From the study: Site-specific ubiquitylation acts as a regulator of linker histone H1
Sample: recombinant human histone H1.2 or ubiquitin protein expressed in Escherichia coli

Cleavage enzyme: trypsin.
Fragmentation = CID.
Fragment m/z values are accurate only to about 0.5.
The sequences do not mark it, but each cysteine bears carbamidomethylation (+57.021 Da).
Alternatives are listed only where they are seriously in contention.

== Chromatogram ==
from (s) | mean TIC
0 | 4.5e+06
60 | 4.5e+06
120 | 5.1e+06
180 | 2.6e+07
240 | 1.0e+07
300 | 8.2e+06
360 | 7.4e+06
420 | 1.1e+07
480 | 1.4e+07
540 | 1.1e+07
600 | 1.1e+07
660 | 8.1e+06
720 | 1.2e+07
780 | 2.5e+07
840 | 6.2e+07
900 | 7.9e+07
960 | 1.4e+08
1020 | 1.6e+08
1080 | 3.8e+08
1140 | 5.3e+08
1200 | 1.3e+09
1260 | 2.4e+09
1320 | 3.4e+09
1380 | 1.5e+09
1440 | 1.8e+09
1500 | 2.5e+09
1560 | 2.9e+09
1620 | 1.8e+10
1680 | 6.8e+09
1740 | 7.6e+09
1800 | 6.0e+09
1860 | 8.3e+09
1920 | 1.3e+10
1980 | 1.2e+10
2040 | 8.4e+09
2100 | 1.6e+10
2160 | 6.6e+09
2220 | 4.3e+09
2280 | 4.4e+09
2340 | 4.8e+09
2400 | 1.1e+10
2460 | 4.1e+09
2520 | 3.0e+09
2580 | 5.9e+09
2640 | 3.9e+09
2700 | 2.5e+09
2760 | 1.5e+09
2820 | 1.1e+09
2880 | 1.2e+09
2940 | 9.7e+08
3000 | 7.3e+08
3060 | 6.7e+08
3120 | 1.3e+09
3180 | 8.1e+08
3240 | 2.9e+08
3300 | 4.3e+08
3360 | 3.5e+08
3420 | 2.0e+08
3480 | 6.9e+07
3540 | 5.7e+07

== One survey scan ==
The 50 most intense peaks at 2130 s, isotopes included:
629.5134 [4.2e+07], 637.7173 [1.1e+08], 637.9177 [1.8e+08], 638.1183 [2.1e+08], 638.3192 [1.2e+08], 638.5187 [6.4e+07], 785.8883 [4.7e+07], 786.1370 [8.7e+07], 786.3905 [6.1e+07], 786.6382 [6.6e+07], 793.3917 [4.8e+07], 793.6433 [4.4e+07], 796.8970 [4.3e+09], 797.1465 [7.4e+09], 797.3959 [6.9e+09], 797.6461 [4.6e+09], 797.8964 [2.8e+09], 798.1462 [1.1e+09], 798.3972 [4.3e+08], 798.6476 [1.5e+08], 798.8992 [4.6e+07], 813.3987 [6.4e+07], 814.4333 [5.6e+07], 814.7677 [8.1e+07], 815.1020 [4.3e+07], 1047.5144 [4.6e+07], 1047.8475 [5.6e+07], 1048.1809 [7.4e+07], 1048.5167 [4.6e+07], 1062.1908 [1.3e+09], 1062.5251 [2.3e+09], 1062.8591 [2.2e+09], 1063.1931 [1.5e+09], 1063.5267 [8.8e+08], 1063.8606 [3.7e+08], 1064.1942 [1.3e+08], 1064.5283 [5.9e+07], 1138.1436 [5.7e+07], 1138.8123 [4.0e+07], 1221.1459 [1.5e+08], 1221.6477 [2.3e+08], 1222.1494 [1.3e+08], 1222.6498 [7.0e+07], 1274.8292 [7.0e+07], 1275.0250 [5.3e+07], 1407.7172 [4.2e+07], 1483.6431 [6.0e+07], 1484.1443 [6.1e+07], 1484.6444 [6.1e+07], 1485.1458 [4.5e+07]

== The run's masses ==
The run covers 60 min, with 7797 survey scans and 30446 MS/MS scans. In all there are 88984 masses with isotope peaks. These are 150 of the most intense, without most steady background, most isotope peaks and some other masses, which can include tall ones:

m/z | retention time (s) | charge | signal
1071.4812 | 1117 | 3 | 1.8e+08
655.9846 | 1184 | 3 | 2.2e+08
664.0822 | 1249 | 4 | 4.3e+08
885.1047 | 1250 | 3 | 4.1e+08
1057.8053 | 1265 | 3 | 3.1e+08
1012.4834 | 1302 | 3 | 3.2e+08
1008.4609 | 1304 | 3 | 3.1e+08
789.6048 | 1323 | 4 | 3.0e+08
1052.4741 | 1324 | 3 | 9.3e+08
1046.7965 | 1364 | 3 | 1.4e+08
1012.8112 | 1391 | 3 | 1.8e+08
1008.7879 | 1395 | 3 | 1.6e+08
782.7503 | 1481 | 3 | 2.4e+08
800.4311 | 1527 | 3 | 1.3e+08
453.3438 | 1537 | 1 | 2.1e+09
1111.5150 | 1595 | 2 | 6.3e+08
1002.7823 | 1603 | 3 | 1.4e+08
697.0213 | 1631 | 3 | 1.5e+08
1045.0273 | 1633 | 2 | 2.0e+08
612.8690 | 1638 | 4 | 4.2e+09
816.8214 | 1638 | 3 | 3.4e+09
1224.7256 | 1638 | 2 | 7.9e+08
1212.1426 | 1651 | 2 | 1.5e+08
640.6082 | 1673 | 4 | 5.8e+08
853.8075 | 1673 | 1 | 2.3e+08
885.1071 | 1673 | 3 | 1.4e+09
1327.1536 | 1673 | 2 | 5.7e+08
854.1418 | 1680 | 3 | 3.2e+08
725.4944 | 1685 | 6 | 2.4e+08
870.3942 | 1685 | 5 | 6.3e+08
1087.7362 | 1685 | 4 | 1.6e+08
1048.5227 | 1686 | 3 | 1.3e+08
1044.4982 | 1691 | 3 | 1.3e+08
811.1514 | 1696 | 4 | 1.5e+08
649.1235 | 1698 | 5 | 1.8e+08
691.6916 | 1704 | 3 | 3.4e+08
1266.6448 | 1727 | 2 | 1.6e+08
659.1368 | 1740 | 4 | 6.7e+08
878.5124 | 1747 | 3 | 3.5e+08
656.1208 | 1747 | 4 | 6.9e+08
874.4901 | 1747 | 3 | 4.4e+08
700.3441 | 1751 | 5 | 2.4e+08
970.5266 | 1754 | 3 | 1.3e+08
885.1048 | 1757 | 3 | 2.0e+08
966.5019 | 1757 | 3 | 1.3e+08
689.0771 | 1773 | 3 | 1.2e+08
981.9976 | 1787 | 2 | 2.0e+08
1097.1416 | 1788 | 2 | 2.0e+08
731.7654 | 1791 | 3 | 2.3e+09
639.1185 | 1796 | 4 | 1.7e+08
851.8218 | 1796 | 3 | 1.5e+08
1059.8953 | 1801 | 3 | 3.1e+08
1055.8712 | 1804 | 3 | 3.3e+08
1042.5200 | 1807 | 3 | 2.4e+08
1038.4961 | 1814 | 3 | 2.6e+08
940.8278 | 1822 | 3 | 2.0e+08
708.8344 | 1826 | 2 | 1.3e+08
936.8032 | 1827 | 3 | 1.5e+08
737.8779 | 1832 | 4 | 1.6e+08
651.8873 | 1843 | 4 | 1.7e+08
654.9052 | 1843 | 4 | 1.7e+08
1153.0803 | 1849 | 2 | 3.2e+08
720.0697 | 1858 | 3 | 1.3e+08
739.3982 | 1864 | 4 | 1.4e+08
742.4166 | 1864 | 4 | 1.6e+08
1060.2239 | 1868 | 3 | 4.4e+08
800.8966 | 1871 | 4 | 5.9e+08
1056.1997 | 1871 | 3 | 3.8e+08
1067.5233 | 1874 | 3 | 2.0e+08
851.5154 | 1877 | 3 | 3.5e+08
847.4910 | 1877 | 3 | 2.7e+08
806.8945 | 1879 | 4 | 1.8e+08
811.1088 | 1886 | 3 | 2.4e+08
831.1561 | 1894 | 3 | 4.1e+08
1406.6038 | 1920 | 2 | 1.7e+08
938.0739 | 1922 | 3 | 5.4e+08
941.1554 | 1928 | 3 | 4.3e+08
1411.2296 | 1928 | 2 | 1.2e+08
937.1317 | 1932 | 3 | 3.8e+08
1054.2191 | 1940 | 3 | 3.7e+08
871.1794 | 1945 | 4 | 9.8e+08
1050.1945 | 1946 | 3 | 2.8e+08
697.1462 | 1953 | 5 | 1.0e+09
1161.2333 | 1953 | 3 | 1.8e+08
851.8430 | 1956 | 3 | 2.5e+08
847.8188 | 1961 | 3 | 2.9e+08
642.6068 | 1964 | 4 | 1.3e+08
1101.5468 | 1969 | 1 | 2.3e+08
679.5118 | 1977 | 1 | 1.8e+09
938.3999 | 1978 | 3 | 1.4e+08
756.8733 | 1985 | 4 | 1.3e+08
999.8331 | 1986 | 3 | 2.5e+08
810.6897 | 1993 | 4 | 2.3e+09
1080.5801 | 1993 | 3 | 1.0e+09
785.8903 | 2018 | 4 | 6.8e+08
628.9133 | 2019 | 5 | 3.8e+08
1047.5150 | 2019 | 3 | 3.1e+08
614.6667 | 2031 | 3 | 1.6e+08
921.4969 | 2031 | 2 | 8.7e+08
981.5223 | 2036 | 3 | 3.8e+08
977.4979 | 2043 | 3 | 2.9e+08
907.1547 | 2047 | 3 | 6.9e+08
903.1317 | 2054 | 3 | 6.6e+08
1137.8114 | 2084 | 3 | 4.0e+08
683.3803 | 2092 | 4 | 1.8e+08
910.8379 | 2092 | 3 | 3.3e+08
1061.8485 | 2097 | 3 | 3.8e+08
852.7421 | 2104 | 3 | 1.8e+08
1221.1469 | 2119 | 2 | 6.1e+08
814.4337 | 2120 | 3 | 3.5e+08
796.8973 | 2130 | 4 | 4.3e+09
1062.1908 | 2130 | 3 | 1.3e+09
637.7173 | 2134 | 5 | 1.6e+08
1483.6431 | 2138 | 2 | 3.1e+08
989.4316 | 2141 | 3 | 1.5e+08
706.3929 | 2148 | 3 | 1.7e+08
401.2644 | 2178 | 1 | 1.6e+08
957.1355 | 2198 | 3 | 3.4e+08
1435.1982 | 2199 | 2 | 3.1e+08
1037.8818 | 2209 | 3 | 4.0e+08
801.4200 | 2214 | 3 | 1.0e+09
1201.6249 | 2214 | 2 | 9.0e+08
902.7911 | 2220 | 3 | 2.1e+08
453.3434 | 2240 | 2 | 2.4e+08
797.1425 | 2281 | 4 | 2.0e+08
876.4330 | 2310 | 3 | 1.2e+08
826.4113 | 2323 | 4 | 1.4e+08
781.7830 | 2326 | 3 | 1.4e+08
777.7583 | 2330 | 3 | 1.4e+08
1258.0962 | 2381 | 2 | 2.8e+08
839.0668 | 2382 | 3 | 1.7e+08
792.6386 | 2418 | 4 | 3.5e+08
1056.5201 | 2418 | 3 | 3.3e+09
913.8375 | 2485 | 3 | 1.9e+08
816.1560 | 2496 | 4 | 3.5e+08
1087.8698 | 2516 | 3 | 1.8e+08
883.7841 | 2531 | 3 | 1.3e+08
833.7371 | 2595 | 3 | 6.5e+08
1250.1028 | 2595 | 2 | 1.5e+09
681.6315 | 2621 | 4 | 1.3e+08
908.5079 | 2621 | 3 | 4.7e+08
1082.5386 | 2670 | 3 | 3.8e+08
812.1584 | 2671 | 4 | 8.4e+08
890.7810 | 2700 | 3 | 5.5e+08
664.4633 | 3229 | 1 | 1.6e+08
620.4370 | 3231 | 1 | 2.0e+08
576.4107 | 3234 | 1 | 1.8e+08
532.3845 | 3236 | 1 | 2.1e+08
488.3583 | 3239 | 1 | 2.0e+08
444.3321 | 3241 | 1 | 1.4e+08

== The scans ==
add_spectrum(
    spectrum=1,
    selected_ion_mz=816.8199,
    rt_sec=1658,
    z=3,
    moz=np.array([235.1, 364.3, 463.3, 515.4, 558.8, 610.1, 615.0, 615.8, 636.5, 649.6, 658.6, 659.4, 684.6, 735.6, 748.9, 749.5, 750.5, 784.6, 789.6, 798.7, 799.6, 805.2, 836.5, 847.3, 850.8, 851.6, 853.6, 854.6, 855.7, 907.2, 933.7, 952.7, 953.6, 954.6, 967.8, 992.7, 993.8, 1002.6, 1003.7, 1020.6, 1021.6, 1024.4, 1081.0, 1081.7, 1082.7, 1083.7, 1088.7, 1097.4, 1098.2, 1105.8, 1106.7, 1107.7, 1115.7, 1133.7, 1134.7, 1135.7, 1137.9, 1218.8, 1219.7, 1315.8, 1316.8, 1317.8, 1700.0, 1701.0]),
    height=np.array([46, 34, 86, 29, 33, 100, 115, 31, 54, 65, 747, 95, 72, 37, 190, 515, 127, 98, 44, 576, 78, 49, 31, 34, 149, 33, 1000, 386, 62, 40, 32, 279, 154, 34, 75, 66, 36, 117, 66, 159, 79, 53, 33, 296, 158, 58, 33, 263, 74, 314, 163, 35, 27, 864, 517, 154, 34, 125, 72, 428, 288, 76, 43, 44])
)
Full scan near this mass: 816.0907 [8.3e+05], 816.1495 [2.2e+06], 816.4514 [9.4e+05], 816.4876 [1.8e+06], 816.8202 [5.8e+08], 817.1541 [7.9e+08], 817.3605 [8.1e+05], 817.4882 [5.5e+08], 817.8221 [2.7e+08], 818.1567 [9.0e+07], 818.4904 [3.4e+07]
Marked peaks:
515.4 y4
853.6 y7
952.7 y8
1081.7 y9
1218.8 y10
610.1 y10(2+)
1315.8 y11
658.6 y11(2+)
1700.0 y15
850.8 y15(2+)
907.2 y16(2+)
1097.4 y20(2+)
636.5 b6
749.5 b7
933.7 b9
1020.6 b10
1133.7 b11
684.6 b13(2+)
748.9 b14(2+)
798.7 b15(2+)
847.3 b16(2+)
967.8 b18(2+)
1024.4 b19(2+)
1137.9 b21(2+)
836.5 y7-NH3
649.6 y11-H2O(2+)
1002.6 b10-H2O
1115.7 b11-H2O
789.6 b15-H2O(2+)
992.7 a10
750.5 b7 M+1
854.6 y7 M+1
953.6 y8 M+1
1021.6 b10 M+1
1082.7 y9 M+1
1134.7 b11 M+1
1219.7 y10 M+1
1316.8 y11 M+1
1701.0 y15 M+1
Proposed sequence: VRPVALIPSSIPHEVPQILINR
Chance of being right: 99%
Other contenders: none

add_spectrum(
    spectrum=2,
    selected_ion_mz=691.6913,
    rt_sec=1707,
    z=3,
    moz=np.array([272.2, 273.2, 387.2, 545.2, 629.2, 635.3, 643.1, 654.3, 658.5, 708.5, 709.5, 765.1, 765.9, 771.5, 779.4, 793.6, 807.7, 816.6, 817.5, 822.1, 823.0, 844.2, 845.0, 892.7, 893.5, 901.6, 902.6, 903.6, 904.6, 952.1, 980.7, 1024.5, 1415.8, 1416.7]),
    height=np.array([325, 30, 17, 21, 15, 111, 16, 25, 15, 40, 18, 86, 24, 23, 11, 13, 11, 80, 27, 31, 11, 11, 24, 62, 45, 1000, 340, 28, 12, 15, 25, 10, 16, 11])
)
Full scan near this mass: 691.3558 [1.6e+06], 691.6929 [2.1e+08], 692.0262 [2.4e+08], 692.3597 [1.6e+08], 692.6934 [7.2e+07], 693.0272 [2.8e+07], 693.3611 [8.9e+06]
Marked peaks:
272.2 y2
545.2 y5
822.1 y14(2+)
635.3 y16(3+)
980.7 y17(2+)
654.3 y17(3+)
1415.8 b12
708.5 b12(2+)
765.1 b13(2+)
901.6 b16(2+)
892.7 b16-H2O(2+)
1416.7 b12 M+1
Proposed sequence: IGPYTFVQQHLMIGTDPR
Chance of being right: 99%
Other contenders: none

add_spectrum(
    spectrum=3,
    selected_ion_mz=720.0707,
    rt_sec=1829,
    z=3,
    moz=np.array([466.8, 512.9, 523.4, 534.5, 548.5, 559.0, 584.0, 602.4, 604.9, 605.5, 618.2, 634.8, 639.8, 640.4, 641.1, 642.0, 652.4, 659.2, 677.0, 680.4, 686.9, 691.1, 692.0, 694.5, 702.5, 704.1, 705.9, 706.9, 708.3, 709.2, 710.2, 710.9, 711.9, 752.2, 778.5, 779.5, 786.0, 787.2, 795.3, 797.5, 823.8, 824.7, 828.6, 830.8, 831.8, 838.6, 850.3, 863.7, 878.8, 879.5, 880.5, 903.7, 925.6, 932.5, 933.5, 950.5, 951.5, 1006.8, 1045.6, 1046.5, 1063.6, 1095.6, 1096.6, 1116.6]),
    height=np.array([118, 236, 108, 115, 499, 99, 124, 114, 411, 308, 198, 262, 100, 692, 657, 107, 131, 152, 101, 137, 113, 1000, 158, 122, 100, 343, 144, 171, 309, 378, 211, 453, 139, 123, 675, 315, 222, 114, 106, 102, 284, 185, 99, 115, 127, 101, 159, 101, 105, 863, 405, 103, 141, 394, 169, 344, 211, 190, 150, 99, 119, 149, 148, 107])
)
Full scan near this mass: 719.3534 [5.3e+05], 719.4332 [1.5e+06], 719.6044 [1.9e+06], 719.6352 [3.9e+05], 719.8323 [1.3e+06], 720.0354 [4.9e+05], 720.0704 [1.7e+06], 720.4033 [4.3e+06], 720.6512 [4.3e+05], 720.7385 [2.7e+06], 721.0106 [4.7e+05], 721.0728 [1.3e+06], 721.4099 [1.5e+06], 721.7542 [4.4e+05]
Marked peaks:
778.5 y6
879.5 y7
950.5 y8
1063.6 y9
828.6 y15(2+)
602.4 b5
925.6 b8
512.9 b9(2+)
1095.6 b10
548.5 b10(2+)
604.9 b11(2+)
640.4 b12(2+)
691.1 b13(2+)
779.5 y6 M+1
880.5 y7 M+1
951.5 y8 M+1
Proposed sequence: KCDVVLPLVAIATPIEYTR
Chance of being right: 90%
Other contenders: none

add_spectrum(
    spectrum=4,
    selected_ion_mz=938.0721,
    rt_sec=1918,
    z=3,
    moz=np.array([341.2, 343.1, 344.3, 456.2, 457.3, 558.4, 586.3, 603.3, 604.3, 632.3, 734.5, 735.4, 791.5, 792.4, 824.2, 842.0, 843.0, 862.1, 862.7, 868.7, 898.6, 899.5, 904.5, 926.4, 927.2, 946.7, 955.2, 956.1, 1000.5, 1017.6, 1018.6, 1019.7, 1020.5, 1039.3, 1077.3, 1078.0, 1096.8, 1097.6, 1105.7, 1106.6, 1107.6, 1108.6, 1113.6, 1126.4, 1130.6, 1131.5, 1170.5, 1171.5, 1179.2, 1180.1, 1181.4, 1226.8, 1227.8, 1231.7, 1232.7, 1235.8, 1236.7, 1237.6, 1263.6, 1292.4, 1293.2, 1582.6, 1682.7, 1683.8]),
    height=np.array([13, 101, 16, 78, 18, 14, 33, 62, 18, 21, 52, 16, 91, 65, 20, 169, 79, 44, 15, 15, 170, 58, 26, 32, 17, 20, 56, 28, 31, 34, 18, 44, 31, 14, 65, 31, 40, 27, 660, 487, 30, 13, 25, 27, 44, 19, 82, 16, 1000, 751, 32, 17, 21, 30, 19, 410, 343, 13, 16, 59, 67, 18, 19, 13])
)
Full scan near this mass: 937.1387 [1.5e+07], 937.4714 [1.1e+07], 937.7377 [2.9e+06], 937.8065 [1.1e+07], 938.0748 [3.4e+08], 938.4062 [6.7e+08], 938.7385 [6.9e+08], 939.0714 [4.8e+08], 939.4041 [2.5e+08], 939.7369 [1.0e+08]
Marked peaks:
1126.4 y9
734.5 y12(2+)
791.5 y13(2+)
1682.7 y14
842.0 y14(2+)
898.6 y15(2+)
955.2 y16(2+)
1019.7 y17(2+)
1077.3 y18(2+)
1105.7 y19(2+)
1179.2 y20(2+)
1235.8 y21(2+)
824.2 y21(3+)
1292.4 y22(2+)
343.1 b3
456.2 b4
603.3 b5
904.5 b8
1017.6 b9
1130.6 b10
1231.7 b11
586.3 b5-NH3
1000.5 b9-NH3
1113.6 b10-NH3
457.3 b4 M+1
604.3 b5 M+1
1018.6 b9 M+1
1131.5 b10 M+1
1232.7 b11 M+1
1683.8 y14 M+1
Proposed sequence: DNLLFGDEIITNGFHSCESDEEDR
Chance of being right: 99%
Other contenders: none

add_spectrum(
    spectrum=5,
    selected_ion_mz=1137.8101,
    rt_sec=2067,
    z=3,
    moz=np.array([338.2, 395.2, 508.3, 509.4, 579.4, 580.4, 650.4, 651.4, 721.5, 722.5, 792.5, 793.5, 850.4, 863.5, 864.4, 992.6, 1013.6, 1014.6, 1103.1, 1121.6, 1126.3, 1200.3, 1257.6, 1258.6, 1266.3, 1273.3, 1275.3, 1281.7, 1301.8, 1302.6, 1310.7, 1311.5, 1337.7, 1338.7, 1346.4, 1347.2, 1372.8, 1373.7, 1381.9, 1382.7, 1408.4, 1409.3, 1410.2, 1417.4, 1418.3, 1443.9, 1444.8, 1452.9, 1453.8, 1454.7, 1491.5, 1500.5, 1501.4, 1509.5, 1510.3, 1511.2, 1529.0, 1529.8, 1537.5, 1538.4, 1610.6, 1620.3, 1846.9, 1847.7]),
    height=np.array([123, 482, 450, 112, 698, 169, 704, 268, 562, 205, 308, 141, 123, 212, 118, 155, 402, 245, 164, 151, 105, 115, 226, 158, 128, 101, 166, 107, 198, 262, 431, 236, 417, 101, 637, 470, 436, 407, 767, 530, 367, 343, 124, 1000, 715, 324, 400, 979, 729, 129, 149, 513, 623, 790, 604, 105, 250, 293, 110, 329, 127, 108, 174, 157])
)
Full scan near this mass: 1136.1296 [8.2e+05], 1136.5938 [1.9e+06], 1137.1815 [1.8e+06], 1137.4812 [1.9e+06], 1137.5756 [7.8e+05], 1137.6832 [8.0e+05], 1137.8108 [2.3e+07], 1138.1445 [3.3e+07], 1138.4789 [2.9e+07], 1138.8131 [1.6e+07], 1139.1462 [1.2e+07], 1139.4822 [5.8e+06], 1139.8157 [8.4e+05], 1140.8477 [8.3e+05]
Marked peaks:
338.2 y2
395.2 y3
579.4 y5
650.4 y6
721.5 y7
792.5 y8
863.5 y9
992.6 y10
1121.6 y11
1200.3 y22(2+)
1281.7 y23(2+)
850.4 b8
1013.6 b9
1257.6 b11
1846.9 b16
1275.3 b22(2+)
1310.7 b23(2+)
1346.4 b24(2+)
1381.9 b25(2+)
1417.4 b26(2+)
1509.5 b28(2+)
1537.5 b29(2+)
1301.8 b23-H2O(2+)
508.3 y4 or b5
1372.8 b25-H2O(2+) or b12
1443.9 b27-H2O(2+) or y26-H2O(2+)
1452.9 y26(2+) or b27(2+)
580.4 y5 M+1
651.4 y6 M+1
722.5 y7 M+1
793.5 y8 M+1
864.4 y9 M+1
1014.6 b9 M+1
1258.6 b11 M+1
1847.7 b16 M+1
Proposed sequence: EPPLADNLYDEDDDDEGEEEEEAAAAAIGYR
Chance of being right: 99%
Other contenders: none

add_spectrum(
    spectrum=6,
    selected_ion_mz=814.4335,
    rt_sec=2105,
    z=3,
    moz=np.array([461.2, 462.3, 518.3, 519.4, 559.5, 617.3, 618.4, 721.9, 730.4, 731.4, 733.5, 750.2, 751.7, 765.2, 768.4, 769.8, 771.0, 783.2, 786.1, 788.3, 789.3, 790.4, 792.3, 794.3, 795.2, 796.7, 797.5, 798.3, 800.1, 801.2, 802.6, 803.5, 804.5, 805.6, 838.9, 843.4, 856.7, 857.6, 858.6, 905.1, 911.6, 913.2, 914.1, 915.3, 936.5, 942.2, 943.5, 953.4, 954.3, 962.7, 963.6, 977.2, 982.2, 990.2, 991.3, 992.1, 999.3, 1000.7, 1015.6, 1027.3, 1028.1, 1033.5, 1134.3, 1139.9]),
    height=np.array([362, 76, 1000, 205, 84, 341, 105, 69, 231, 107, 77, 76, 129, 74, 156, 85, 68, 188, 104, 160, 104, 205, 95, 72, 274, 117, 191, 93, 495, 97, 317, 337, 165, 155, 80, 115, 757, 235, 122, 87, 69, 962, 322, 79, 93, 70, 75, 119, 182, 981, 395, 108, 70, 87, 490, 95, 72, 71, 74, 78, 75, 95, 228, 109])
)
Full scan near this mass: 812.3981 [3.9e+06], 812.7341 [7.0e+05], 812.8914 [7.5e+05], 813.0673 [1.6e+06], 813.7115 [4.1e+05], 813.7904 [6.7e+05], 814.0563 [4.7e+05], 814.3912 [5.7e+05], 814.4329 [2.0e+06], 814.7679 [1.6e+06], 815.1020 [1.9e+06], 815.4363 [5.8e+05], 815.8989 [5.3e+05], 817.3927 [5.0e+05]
Marked peaks:
461.2 y4
518.3 y5
617.3 y6
730.4 y7
843.4 y8
1015.6 y20(2+)
768.4 b8
800.1 b16(2+)
856.7 b17(2+)
913.2 b18(2+)
962.7 b19(2+)
991.3 b20(2+)
1134.3 b23(2+)
982.2 b20-H2O(2+)
462.3 y4 M+1
519.4 y5 M+1
618.4 y6 M+1
731.4 y7 M+1
Proposed sequence: VALQDAGLSVSDIDDVILVGGQTR
Chance of being right: 90%
Other contenders: none

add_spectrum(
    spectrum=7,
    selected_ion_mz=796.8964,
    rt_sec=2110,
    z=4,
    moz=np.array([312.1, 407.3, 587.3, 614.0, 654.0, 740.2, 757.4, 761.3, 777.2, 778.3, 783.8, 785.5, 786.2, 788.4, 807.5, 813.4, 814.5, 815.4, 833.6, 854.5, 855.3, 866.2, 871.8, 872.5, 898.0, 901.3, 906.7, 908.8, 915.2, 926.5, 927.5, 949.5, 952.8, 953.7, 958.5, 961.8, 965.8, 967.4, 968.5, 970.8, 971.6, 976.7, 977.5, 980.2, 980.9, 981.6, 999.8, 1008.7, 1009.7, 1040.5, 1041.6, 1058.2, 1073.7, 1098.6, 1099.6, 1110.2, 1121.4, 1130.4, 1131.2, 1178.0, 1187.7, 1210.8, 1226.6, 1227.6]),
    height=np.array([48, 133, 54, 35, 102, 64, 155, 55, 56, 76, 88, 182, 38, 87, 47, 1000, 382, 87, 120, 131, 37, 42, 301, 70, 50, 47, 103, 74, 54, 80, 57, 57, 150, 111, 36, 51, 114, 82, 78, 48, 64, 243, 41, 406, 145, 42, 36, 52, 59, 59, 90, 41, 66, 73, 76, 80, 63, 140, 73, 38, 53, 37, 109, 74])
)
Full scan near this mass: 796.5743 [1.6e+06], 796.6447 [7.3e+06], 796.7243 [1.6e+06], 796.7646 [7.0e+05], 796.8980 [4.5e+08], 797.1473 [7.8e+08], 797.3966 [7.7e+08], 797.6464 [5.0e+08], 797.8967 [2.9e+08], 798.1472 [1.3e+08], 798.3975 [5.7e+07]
Marked peaks:
587.3 y4
813.4 y6
407.3 y6(2+)
926.5 y7
1040.5 y8
871.8 y22(3+)
952.8 y24(3+)
976.7 y25(3+)
854.5 b8
967.4 b9
1098.6 b10
783.8 b14(2+)
906.7 b16(2+)
1008.7 b18(2+)
1130.4 b20(2+)
949.5 b9-H2O
980.2 y16(2+) or b17(2+)
1226.6 y10 or b11
814.5 y6 M+1
855.3 b8 M+1
927.5 y7 M+1
Proposed sequence: CPADEPLAIMKPEIVFFGENLPEQFHR
Chance of being right: 99%
Other contenders: none

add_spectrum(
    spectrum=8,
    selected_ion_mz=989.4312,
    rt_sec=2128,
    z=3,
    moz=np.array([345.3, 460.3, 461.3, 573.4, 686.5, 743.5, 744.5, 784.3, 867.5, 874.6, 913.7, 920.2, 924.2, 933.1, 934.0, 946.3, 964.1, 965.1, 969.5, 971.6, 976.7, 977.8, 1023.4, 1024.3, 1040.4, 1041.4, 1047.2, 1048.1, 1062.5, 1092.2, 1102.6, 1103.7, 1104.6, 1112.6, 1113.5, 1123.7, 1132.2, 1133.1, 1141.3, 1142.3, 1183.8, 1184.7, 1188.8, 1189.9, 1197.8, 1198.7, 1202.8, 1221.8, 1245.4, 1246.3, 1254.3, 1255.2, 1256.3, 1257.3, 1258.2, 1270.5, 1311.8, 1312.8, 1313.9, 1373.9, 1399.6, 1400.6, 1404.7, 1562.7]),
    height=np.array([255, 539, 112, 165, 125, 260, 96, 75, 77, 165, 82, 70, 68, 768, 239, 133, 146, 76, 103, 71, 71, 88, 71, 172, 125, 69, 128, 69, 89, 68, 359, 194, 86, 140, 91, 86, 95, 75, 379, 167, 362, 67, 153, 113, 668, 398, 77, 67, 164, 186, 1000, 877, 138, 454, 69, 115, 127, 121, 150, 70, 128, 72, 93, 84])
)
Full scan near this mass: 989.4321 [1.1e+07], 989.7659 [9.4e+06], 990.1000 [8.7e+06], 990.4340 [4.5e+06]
Marked peaks:
345.3 y3
460.3 y4
573.4 y5
686.5 y6
743.5 y7
874.6 y8
1102.6 y10
1404.7 y13
913.7 y16(2+)
964.1 y17(2+)
1092.2 y20(2+)
784.3 b8
969.5 b10
1040.4 b11
1270.5 b13
1399.6 b14
1562.7 b15
867.5 b17(2+)
933.1 b18(2+)
1047.2 b20(2+)
1112.6 b21(2+)
1141.3 b22(2+)
1197.8 b23(2+)
1254.3 b24(2+)
1311.8 b25(2+)
971.6 y9-H2O
1023.4 b11-NH3
924.2 b18-H2O(2+)
1132.2 b22-H2O(2+)
1188.8 b23-H2O(2+)
461.3 y4 M+1
744.5 y7 M+1
1041.4 b11 M+1
1103.7 y10 M+1
1400.6 b14 M+1
Proposed sequence: GGDGNYGYNAATEEYGNMIDMGILDPTK
Chance of being right: 99%
Other contenders: none

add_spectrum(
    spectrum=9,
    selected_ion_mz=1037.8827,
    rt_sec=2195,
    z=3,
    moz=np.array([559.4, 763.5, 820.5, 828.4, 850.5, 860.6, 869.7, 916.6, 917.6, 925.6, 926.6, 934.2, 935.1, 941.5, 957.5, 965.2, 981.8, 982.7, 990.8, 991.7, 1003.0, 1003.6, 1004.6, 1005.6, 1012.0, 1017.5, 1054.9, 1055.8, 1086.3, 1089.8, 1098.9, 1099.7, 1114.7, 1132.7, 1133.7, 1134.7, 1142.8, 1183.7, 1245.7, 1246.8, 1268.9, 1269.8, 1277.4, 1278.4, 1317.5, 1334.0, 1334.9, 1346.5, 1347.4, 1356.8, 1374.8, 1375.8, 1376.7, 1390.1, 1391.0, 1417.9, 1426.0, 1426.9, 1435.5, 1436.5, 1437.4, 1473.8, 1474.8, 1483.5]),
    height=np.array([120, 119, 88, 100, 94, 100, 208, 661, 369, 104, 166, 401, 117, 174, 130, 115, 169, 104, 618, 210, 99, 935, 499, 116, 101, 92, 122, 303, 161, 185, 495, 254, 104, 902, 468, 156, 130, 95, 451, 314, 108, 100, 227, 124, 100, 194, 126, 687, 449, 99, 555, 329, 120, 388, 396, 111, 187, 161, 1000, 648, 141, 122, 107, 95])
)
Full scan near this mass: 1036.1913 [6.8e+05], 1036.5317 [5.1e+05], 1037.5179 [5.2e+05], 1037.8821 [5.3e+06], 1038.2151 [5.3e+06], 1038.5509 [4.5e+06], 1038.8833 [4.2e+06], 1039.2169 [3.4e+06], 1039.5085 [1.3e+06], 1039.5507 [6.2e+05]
Marked peaks:
559.4 y5
916.6 y8
1003.6 y9
1132.7 y10
1245.7 y11
1374.8 y12
1473.8 y13
965.2 y18(2+)
1086.3 y20(2+)
1142.8 y21(2+)
1346.5 y24(2+)
1390.1 y25(2+)
828.4 b7
941.5 b8
1183.7 b10
869.7 b16(2+)
934.2 b17(2+)
990.8 b18(2+)
1098.9 b20(2+)
1277.4 b23(2+)
1334.0 b24(2+)
1426.0 b26(2+)
1483.5 b27(2+)
1114.7 y10-H2O
1356.8 y12-H2O
860.6 b16-H2O(2+)
981.8 b18-H2O(2+)
917.6 y8 M+1
1004.6 y9 M+1
1133.7 y10 M+1
1246.8 y11 M+1
1375.8 y12 M+1
1474.8 y13 M+1
Proposed sequence: GYLSPYFINKPETGAVELESPFILLADK
Chance of being right: 99%
Other contenders: none

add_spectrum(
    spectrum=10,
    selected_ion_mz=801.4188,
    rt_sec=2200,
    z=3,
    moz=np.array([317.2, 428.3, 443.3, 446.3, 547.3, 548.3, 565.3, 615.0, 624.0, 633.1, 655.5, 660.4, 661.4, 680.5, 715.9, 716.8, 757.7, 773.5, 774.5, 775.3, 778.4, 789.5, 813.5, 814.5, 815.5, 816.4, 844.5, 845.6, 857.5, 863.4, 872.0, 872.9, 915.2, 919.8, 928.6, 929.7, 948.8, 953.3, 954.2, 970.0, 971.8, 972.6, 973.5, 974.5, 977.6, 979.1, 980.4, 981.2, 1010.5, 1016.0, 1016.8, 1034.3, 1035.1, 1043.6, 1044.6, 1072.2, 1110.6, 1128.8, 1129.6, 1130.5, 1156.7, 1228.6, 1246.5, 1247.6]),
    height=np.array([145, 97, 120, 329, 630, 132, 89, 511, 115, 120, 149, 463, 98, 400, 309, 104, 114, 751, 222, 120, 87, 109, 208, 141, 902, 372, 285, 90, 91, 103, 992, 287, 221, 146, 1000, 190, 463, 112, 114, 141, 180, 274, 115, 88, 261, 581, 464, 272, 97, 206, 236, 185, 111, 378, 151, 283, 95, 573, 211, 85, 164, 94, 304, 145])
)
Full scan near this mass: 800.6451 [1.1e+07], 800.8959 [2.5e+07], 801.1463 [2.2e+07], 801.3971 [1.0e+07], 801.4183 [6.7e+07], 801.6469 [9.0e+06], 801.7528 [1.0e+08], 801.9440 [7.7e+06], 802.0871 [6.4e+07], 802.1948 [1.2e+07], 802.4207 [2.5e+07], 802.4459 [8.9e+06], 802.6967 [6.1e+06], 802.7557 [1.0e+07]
Marked peaks:
317.2 y3
446.3 y4
547.3 y5
660.4 y6
773.5 y7
844.5 y8
972.6 y9
1043.6 y10
1156.7 y11
1016.0 y21(2+)
443.3 b5
1246.5 b14
624.0 b14(2+)
680.5 b15(2+)
715.9 b16(2+)
872.0 b19(2+)
928.6 b20(2+)
979.1 b21(2+)
1072.2 b23(2+)
1128.8 b24(2+)
565.3 b13-H2O(2+)
1228.6 b14-H2O
615.0 b14-H2O(2+)
815.5 y16(2+) or b18(2+)
548.3 y5 M+1
661.4 y6 M+1
774.5 y7 M+1
845.6 y8 M+1
973.5 y9 M+1
1044.6 y10 M+1
1247.6 b14 M+1
Proposed sequence: ANDAAGDGTTTATVLAQAIITEGLK
Chance of being right: 99%
Other contenders: none

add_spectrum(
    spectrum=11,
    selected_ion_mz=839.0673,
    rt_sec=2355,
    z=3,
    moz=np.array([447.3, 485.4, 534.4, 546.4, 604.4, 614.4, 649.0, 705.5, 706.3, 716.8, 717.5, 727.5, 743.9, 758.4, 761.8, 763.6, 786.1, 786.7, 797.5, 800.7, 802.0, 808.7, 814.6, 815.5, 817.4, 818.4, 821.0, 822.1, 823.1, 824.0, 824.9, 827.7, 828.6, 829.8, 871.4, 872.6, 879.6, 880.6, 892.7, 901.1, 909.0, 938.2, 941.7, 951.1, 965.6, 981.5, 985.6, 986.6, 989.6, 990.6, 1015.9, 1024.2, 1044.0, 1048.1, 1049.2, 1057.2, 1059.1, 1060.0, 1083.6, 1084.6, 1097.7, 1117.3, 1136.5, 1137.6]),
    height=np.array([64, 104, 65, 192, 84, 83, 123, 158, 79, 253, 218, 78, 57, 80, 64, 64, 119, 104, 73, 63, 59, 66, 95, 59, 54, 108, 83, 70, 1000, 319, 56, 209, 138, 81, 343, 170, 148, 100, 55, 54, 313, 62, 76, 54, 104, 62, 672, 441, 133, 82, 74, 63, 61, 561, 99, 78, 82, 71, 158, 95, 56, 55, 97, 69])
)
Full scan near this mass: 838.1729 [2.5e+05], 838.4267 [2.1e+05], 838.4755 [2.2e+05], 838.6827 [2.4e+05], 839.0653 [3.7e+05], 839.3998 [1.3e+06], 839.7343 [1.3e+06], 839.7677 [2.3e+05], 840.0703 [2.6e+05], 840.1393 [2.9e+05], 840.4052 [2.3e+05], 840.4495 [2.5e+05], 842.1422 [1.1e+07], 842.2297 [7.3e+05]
Marked peaks:
485.4 y3
614.4 y4
727.5 y5
989.6 y7
1136.5 y8
604.4 y9(2+)
716.8 y11(2+)
823.1 y13(2+)
879.6 y14(2+)
985.6 y16(2+)
1059.1 y17(2+)
546.4 b5
758.4 b7
871.4 b8
1083.6 b10
1097.7 b19(2+)
872.6 b8 M+1
990.6 y7 M+1
1084.6 b10 M+1
1137.6 y8 M+1
Proposed sequence: LAVDFPDLPDPQAM(ox)FDIEYFR
Chance of being right: 99%
Other contenders: none

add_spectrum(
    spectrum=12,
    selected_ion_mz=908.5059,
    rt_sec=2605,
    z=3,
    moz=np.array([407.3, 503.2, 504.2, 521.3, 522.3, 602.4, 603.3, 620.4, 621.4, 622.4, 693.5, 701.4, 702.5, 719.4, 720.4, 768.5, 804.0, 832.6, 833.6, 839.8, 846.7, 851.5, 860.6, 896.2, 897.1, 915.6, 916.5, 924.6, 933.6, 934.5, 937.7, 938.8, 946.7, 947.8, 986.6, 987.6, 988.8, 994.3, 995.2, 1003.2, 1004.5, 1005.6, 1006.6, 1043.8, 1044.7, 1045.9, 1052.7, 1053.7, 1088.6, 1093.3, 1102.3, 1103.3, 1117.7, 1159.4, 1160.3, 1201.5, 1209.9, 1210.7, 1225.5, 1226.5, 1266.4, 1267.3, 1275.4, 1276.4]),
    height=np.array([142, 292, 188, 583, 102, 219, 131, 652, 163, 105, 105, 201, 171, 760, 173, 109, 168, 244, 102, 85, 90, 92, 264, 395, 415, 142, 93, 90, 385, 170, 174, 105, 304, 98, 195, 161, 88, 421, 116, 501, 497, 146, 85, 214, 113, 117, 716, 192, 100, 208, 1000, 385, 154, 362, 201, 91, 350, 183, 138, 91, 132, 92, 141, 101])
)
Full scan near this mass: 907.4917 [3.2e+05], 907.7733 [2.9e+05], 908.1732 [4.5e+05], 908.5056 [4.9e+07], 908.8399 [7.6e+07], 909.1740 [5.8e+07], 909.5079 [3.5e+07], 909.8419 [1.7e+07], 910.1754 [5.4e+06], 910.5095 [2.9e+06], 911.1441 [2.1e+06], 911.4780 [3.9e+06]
Marked peaks:
407.3 y3
521.3 y4
620.4 y5
719.4 y6
832.6 y7
933.6 y8
1117.7 y10
693.5 b7
768.5 b15(2+)
804.0 b16(2+)
896.2 b18(2+)
946.7 b19(2+)
1003.2 b20(2+)
1052.7 b21(2+)
1102.3 b22(2+)
1159.4 b23(2+)
1209.9 b24(2+)
1275.4 b25(2+)
503.2 y4-H2O
602.4 y5-H2O
701.4 y6-H2O
986.6 y9-H2O
937.7 b19-H2O(2+)
994.3 b20-H2O(2+)
1043.8 b21-H2O(2+)
1093.3 b22-H2O(2+)
860.6 b17(2+) or b9-NH3
522.3 y4 M+1
621.4 y5 M+1
720.4 y6 M+1
833.6 y7 M+1
934.5 y8 M+1
Proposed sequence: AGKPLLIIAEDVEGEALATLVVNTMR
Chance of being right: 99%
Other contenders: none

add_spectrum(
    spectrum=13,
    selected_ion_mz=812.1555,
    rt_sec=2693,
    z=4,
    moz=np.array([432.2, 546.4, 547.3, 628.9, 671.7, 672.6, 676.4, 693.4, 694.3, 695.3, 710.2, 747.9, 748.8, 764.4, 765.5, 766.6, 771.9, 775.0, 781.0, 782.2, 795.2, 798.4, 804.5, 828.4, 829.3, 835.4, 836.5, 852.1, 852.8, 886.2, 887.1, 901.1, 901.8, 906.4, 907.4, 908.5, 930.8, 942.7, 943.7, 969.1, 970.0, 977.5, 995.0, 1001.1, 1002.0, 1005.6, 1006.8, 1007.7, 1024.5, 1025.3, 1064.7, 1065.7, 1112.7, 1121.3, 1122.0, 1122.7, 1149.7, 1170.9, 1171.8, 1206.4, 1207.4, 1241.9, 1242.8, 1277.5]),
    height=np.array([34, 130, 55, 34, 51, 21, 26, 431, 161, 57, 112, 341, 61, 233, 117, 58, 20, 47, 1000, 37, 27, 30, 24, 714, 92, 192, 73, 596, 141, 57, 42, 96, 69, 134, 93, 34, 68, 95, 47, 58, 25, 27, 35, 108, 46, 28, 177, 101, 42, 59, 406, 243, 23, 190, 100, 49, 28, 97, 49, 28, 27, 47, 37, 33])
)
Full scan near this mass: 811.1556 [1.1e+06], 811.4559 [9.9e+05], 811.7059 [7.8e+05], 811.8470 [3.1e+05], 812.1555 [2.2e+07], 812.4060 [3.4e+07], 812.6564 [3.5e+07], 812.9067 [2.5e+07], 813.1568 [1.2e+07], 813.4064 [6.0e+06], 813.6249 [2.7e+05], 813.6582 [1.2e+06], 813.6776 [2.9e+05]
Marked peaks:
432.2 y4
546.4 y5
693.4 y6
764.4 y7
835.4 y8
906.4 y9
886.2 b15(2+)
942.7 b16(2+)
1006.8 b17(2+)
1064.7 b18(2+)
1121.3 b19(2+)
747.9 b19(3+)
1170.9 b20(2+)
781.0 b20(3+)
1241.9 b22(2+)
828.4 b22(3+)
852.1 b23(3+)
901.1 b24(3+)
1001.1 b27(3+)
710.2 b6 or b18(3+)
547.3 y5 M+1
694.3 y6 M+1
765.5 y7 M+1
836.5 y8 M+1
907.4 y9 M+1
Proposed sequence: RVEIDPSLLEDDKEMLEDLVAAAFNDAAR
Chance of being right: 99%
Other contenders: none

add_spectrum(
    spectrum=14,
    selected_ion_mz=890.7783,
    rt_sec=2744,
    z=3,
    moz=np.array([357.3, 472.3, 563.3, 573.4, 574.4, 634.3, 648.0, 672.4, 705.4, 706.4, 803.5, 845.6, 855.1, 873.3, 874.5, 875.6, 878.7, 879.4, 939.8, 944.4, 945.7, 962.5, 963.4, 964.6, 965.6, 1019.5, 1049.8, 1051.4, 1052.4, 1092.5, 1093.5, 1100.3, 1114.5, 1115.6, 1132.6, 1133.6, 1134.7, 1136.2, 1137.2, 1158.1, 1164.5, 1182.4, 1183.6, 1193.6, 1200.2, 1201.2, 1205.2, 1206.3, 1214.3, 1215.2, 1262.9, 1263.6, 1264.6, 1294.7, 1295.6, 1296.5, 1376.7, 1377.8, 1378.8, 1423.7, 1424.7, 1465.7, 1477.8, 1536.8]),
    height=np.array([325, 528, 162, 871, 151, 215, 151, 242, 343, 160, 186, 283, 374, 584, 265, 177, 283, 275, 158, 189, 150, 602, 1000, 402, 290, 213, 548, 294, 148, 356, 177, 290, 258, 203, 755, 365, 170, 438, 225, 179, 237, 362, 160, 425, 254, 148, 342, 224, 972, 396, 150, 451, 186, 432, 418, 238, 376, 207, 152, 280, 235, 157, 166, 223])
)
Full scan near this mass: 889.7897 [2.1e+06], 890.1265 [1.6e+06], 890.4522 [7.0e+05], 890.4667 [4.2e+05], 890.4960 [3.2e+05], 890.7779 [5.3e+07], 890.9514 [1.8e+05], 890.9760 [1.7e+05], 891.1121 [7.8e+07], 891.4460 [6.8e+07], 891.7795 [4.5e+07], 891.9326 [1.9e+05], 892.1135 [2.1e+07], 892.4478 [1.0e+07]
Marked peaks:
357.3 y3
472.3 y4
573.4 y5
672.4 y6
803.5 y7
963.4 y8
1092.5 y9
1193.6 y10
1294.7 y11
648.0 y11(2+)
855.1 y15(2+)
1136.2 y21(2+)
1200.2 y22(2+)
563.3 b5
634.3 b6
705.4 b7
962.5 b10
1132.6 b12
1263.6 b13
1376.7 b14
1477.8 b15
1049.8 b20(2+)
1100.3 b21(2+)
1214.3 b23(2+)
1262.9 b24(2+)
944.4 b10-H2O
845.6 b17-H2O(2+)
1205.2 b23-H2O(2+)
1019.5 b11 or y19(2+)
574.4 y5 M+1
706.4 b7 M+1
964.6 y8 M+1
1093.5 y9 M+1
1133.6 b12 M+1
1264.6 b13 M+1
1295.6 y11 M+1
1377.8 b14 M+1
Proposed sequence: SALQYAASVAGLMITTECMVTDLPK
Chance of being right: 99%
Other contenders: none

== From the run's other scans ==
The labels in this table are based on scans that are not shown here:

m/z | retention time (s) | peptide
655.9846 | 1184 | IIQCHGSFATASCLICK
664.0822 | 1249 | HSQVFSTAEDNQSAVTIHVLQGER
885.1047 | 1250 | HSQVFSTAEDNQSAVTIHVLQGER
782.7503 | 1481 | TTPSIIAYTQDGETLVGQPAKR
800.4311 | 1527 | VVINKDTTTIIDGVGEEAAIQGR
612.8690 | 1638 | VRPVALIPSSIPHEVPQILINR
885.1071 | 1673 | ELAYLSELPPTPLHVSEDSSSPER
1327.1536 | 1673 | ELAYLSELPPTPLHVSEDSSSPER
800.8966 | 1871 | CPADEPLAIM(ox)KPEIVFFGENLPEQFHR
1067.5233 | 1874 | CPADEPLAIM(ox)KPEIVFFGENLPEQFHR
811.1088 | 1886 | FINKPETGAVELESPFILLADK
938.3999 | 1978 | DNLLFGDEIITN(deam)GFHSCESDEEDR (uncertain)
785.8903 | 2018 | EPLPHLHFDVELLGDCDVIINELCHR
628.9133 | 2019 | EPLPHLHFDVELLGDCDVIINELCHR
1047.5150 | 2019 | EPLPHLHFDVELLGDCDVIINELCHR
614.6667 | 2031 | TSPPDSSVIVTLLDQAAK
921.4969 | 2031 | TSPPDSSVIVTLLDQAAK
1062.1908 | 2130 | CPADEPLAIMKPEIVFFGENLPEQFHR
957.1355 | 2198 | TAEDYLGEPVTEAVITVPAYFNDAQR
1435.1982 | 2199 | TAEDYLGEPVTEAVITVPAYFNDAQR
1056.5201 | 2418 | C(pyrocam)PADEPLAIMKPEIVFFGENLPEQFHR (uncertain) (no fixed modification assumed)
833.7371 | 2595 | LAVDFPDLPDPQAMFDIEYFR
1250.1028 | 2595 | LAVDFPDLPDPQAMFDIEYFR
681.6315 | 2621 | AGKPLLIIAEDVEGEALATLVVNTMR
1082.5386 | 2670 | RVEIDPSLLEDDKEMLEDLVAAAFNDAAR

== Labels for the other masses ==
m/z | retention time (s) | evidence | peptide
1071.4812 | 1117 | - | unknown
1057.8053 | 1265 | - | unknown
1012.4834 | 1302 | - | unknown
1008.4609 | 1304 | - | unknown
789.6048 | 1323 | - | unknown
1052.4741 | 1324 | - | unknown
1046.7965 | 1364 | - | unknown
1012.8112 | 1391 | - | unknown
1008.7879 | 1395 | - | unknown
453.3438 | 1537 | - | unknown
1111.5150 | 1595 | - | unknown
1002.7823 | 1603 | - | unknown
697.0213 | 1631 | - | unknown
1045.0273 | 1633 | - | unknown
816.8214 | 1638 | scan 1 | VRPVALIPSSIPHEVPQILINR
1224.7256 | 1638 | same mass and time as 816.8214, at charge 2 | VRPVALIPSSIPHEVPQILINR
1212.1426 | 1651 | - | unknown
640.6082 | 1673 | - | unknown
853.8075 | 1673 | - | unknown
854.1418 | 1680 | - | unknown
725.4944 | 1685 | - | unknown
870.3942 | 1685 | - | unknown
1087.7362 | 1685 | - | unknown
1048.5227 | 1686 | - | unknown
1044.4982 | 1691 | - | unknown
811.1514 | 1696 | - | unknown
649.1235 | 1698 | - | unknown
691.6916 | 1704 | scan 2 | IGPYTFVQQHLMIGTDPR
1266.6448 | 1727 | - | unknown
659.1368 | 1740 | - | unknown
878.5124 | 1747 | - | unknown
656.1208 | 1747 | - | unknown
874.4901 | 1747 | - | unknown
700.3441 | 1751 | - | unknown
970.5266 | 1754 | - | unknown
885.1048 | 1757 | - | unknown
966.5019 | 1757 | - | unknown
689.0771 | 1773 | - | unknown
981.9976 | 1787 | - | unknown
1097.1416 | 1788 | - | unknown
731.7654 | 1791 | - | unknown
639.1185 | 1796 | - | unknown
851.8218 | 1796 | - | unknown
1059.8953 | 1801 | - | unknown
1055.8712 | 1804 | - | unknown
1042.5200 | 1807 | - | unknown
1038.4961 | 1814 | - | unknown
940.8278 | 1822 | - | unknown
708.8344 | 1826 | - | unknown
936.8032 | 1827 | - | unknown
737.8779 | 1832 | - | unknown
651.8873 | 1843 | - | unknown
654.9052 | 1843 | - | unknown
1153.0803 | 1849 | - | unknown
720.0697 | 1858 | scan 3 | KCDVVLPLVAIATPIEYTR
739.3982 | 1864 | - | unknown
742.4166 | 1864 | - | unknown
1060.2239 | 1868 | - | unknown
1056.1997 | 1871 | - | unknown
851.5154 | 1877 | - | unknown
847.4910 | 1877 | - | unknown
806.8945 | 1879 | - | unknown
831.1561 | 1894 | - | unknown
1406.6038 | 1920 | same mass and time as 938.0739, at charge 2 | DNLLFGDEIITNGFHSCESDEEDR
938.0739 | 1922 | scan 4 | DNLLFGDEIITNGFHSCESDEEDR
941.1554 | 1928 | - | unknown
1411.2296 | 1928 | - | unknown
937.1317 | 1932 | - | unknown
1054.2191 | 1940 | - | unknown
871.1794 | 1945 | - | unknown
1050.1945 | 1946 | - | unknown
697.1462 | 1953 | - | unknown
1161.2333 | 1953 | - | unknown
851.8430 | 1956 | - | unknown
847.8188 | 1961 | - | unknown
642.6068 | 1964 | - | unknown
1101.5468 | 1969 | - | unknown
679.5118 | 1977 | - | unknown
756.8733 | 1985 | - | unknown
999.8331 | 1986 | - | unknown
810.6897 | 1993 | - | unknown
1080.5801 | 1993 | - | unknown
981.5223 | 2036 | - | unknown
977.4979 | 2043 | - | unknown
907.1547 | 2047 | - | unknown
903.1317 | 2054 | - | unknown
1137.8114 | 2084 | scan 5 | EPPLADNLYDEDDDDEGEEEEEAAAAAIGYR
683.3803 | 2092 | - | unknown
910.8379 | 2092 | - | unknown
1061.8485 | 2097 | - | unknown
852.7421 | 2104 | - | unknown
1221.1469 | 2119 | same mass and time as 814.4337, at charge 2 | VALQDAGLSVSDIDDVILVGGQTR
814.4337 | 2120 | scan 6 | VALQDAGLSVSDIDDVILVGGQTR
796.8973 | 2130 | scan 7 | CPADEPLAIMKPEIVFFGENLPEQFHR
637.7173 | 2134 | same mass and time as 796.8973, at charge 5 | CPADEPLAIMKPEIVFFGENLPEQFHR
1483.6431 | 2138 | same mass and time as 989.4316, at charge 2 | GGDGNYGYNAATEEYGNMIDMGILDPTK
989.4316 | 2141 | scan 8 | GGDGNYGYNAATEEYGNMIDMGILDPTK
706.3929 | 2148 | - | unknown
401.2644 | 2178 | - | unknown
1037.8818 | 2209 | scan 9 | GYLSPYFINKPETGAVELESPFILLADK
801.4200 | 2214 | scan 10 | ANDAAGDGTTTATVLAQAIITEGLK
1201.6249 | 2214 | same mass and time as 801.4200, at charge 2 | ANDAAGDGTTTATVLAQAIITEGLK
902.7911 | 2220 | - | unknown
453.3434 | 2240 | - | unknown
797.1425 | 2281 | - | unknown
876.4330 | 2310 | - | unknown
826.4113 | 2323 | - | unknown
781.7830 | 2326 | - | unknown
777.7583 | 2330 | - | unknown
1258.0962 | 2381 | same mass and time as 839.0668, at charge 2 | LAVDFPDLPDPQAM(ox)FDIEYFR
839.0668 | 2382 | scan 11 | LAVDFPDLPDPQAM(ox)FDIEYFR
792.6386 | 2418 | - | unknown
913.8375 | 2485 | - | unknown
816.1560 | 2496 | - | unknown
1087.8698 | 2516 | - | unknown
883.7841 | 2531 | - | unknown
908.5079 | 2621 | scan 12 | AGKPLLIIAEDVEGEALATLVVNTMR
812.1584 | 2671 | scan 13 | RVEIDPSLLEDDKEMLEDLVAAAFNDAAR
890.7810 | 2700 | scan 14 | SALQYAASVAGLMITTECMVTDLPK
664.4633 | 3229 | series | likely an ethoxylated polymer, in a series with steps of C2H4O
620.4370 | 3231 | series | likely an ethoxylated polymer, in a series with steps of C2H4O
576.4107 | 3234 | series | likely an ethoxylated polymer, in a series with steps of C2H4O
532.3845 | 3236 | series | likely an ethoxylated polymer, in a series with steps of C2H4O
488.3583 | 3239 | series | likely an ethoxylated polymer, in a series with steps of C2H4O
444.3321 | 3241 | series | likely an ethoxylated polymer, in a series with steps of C2H4O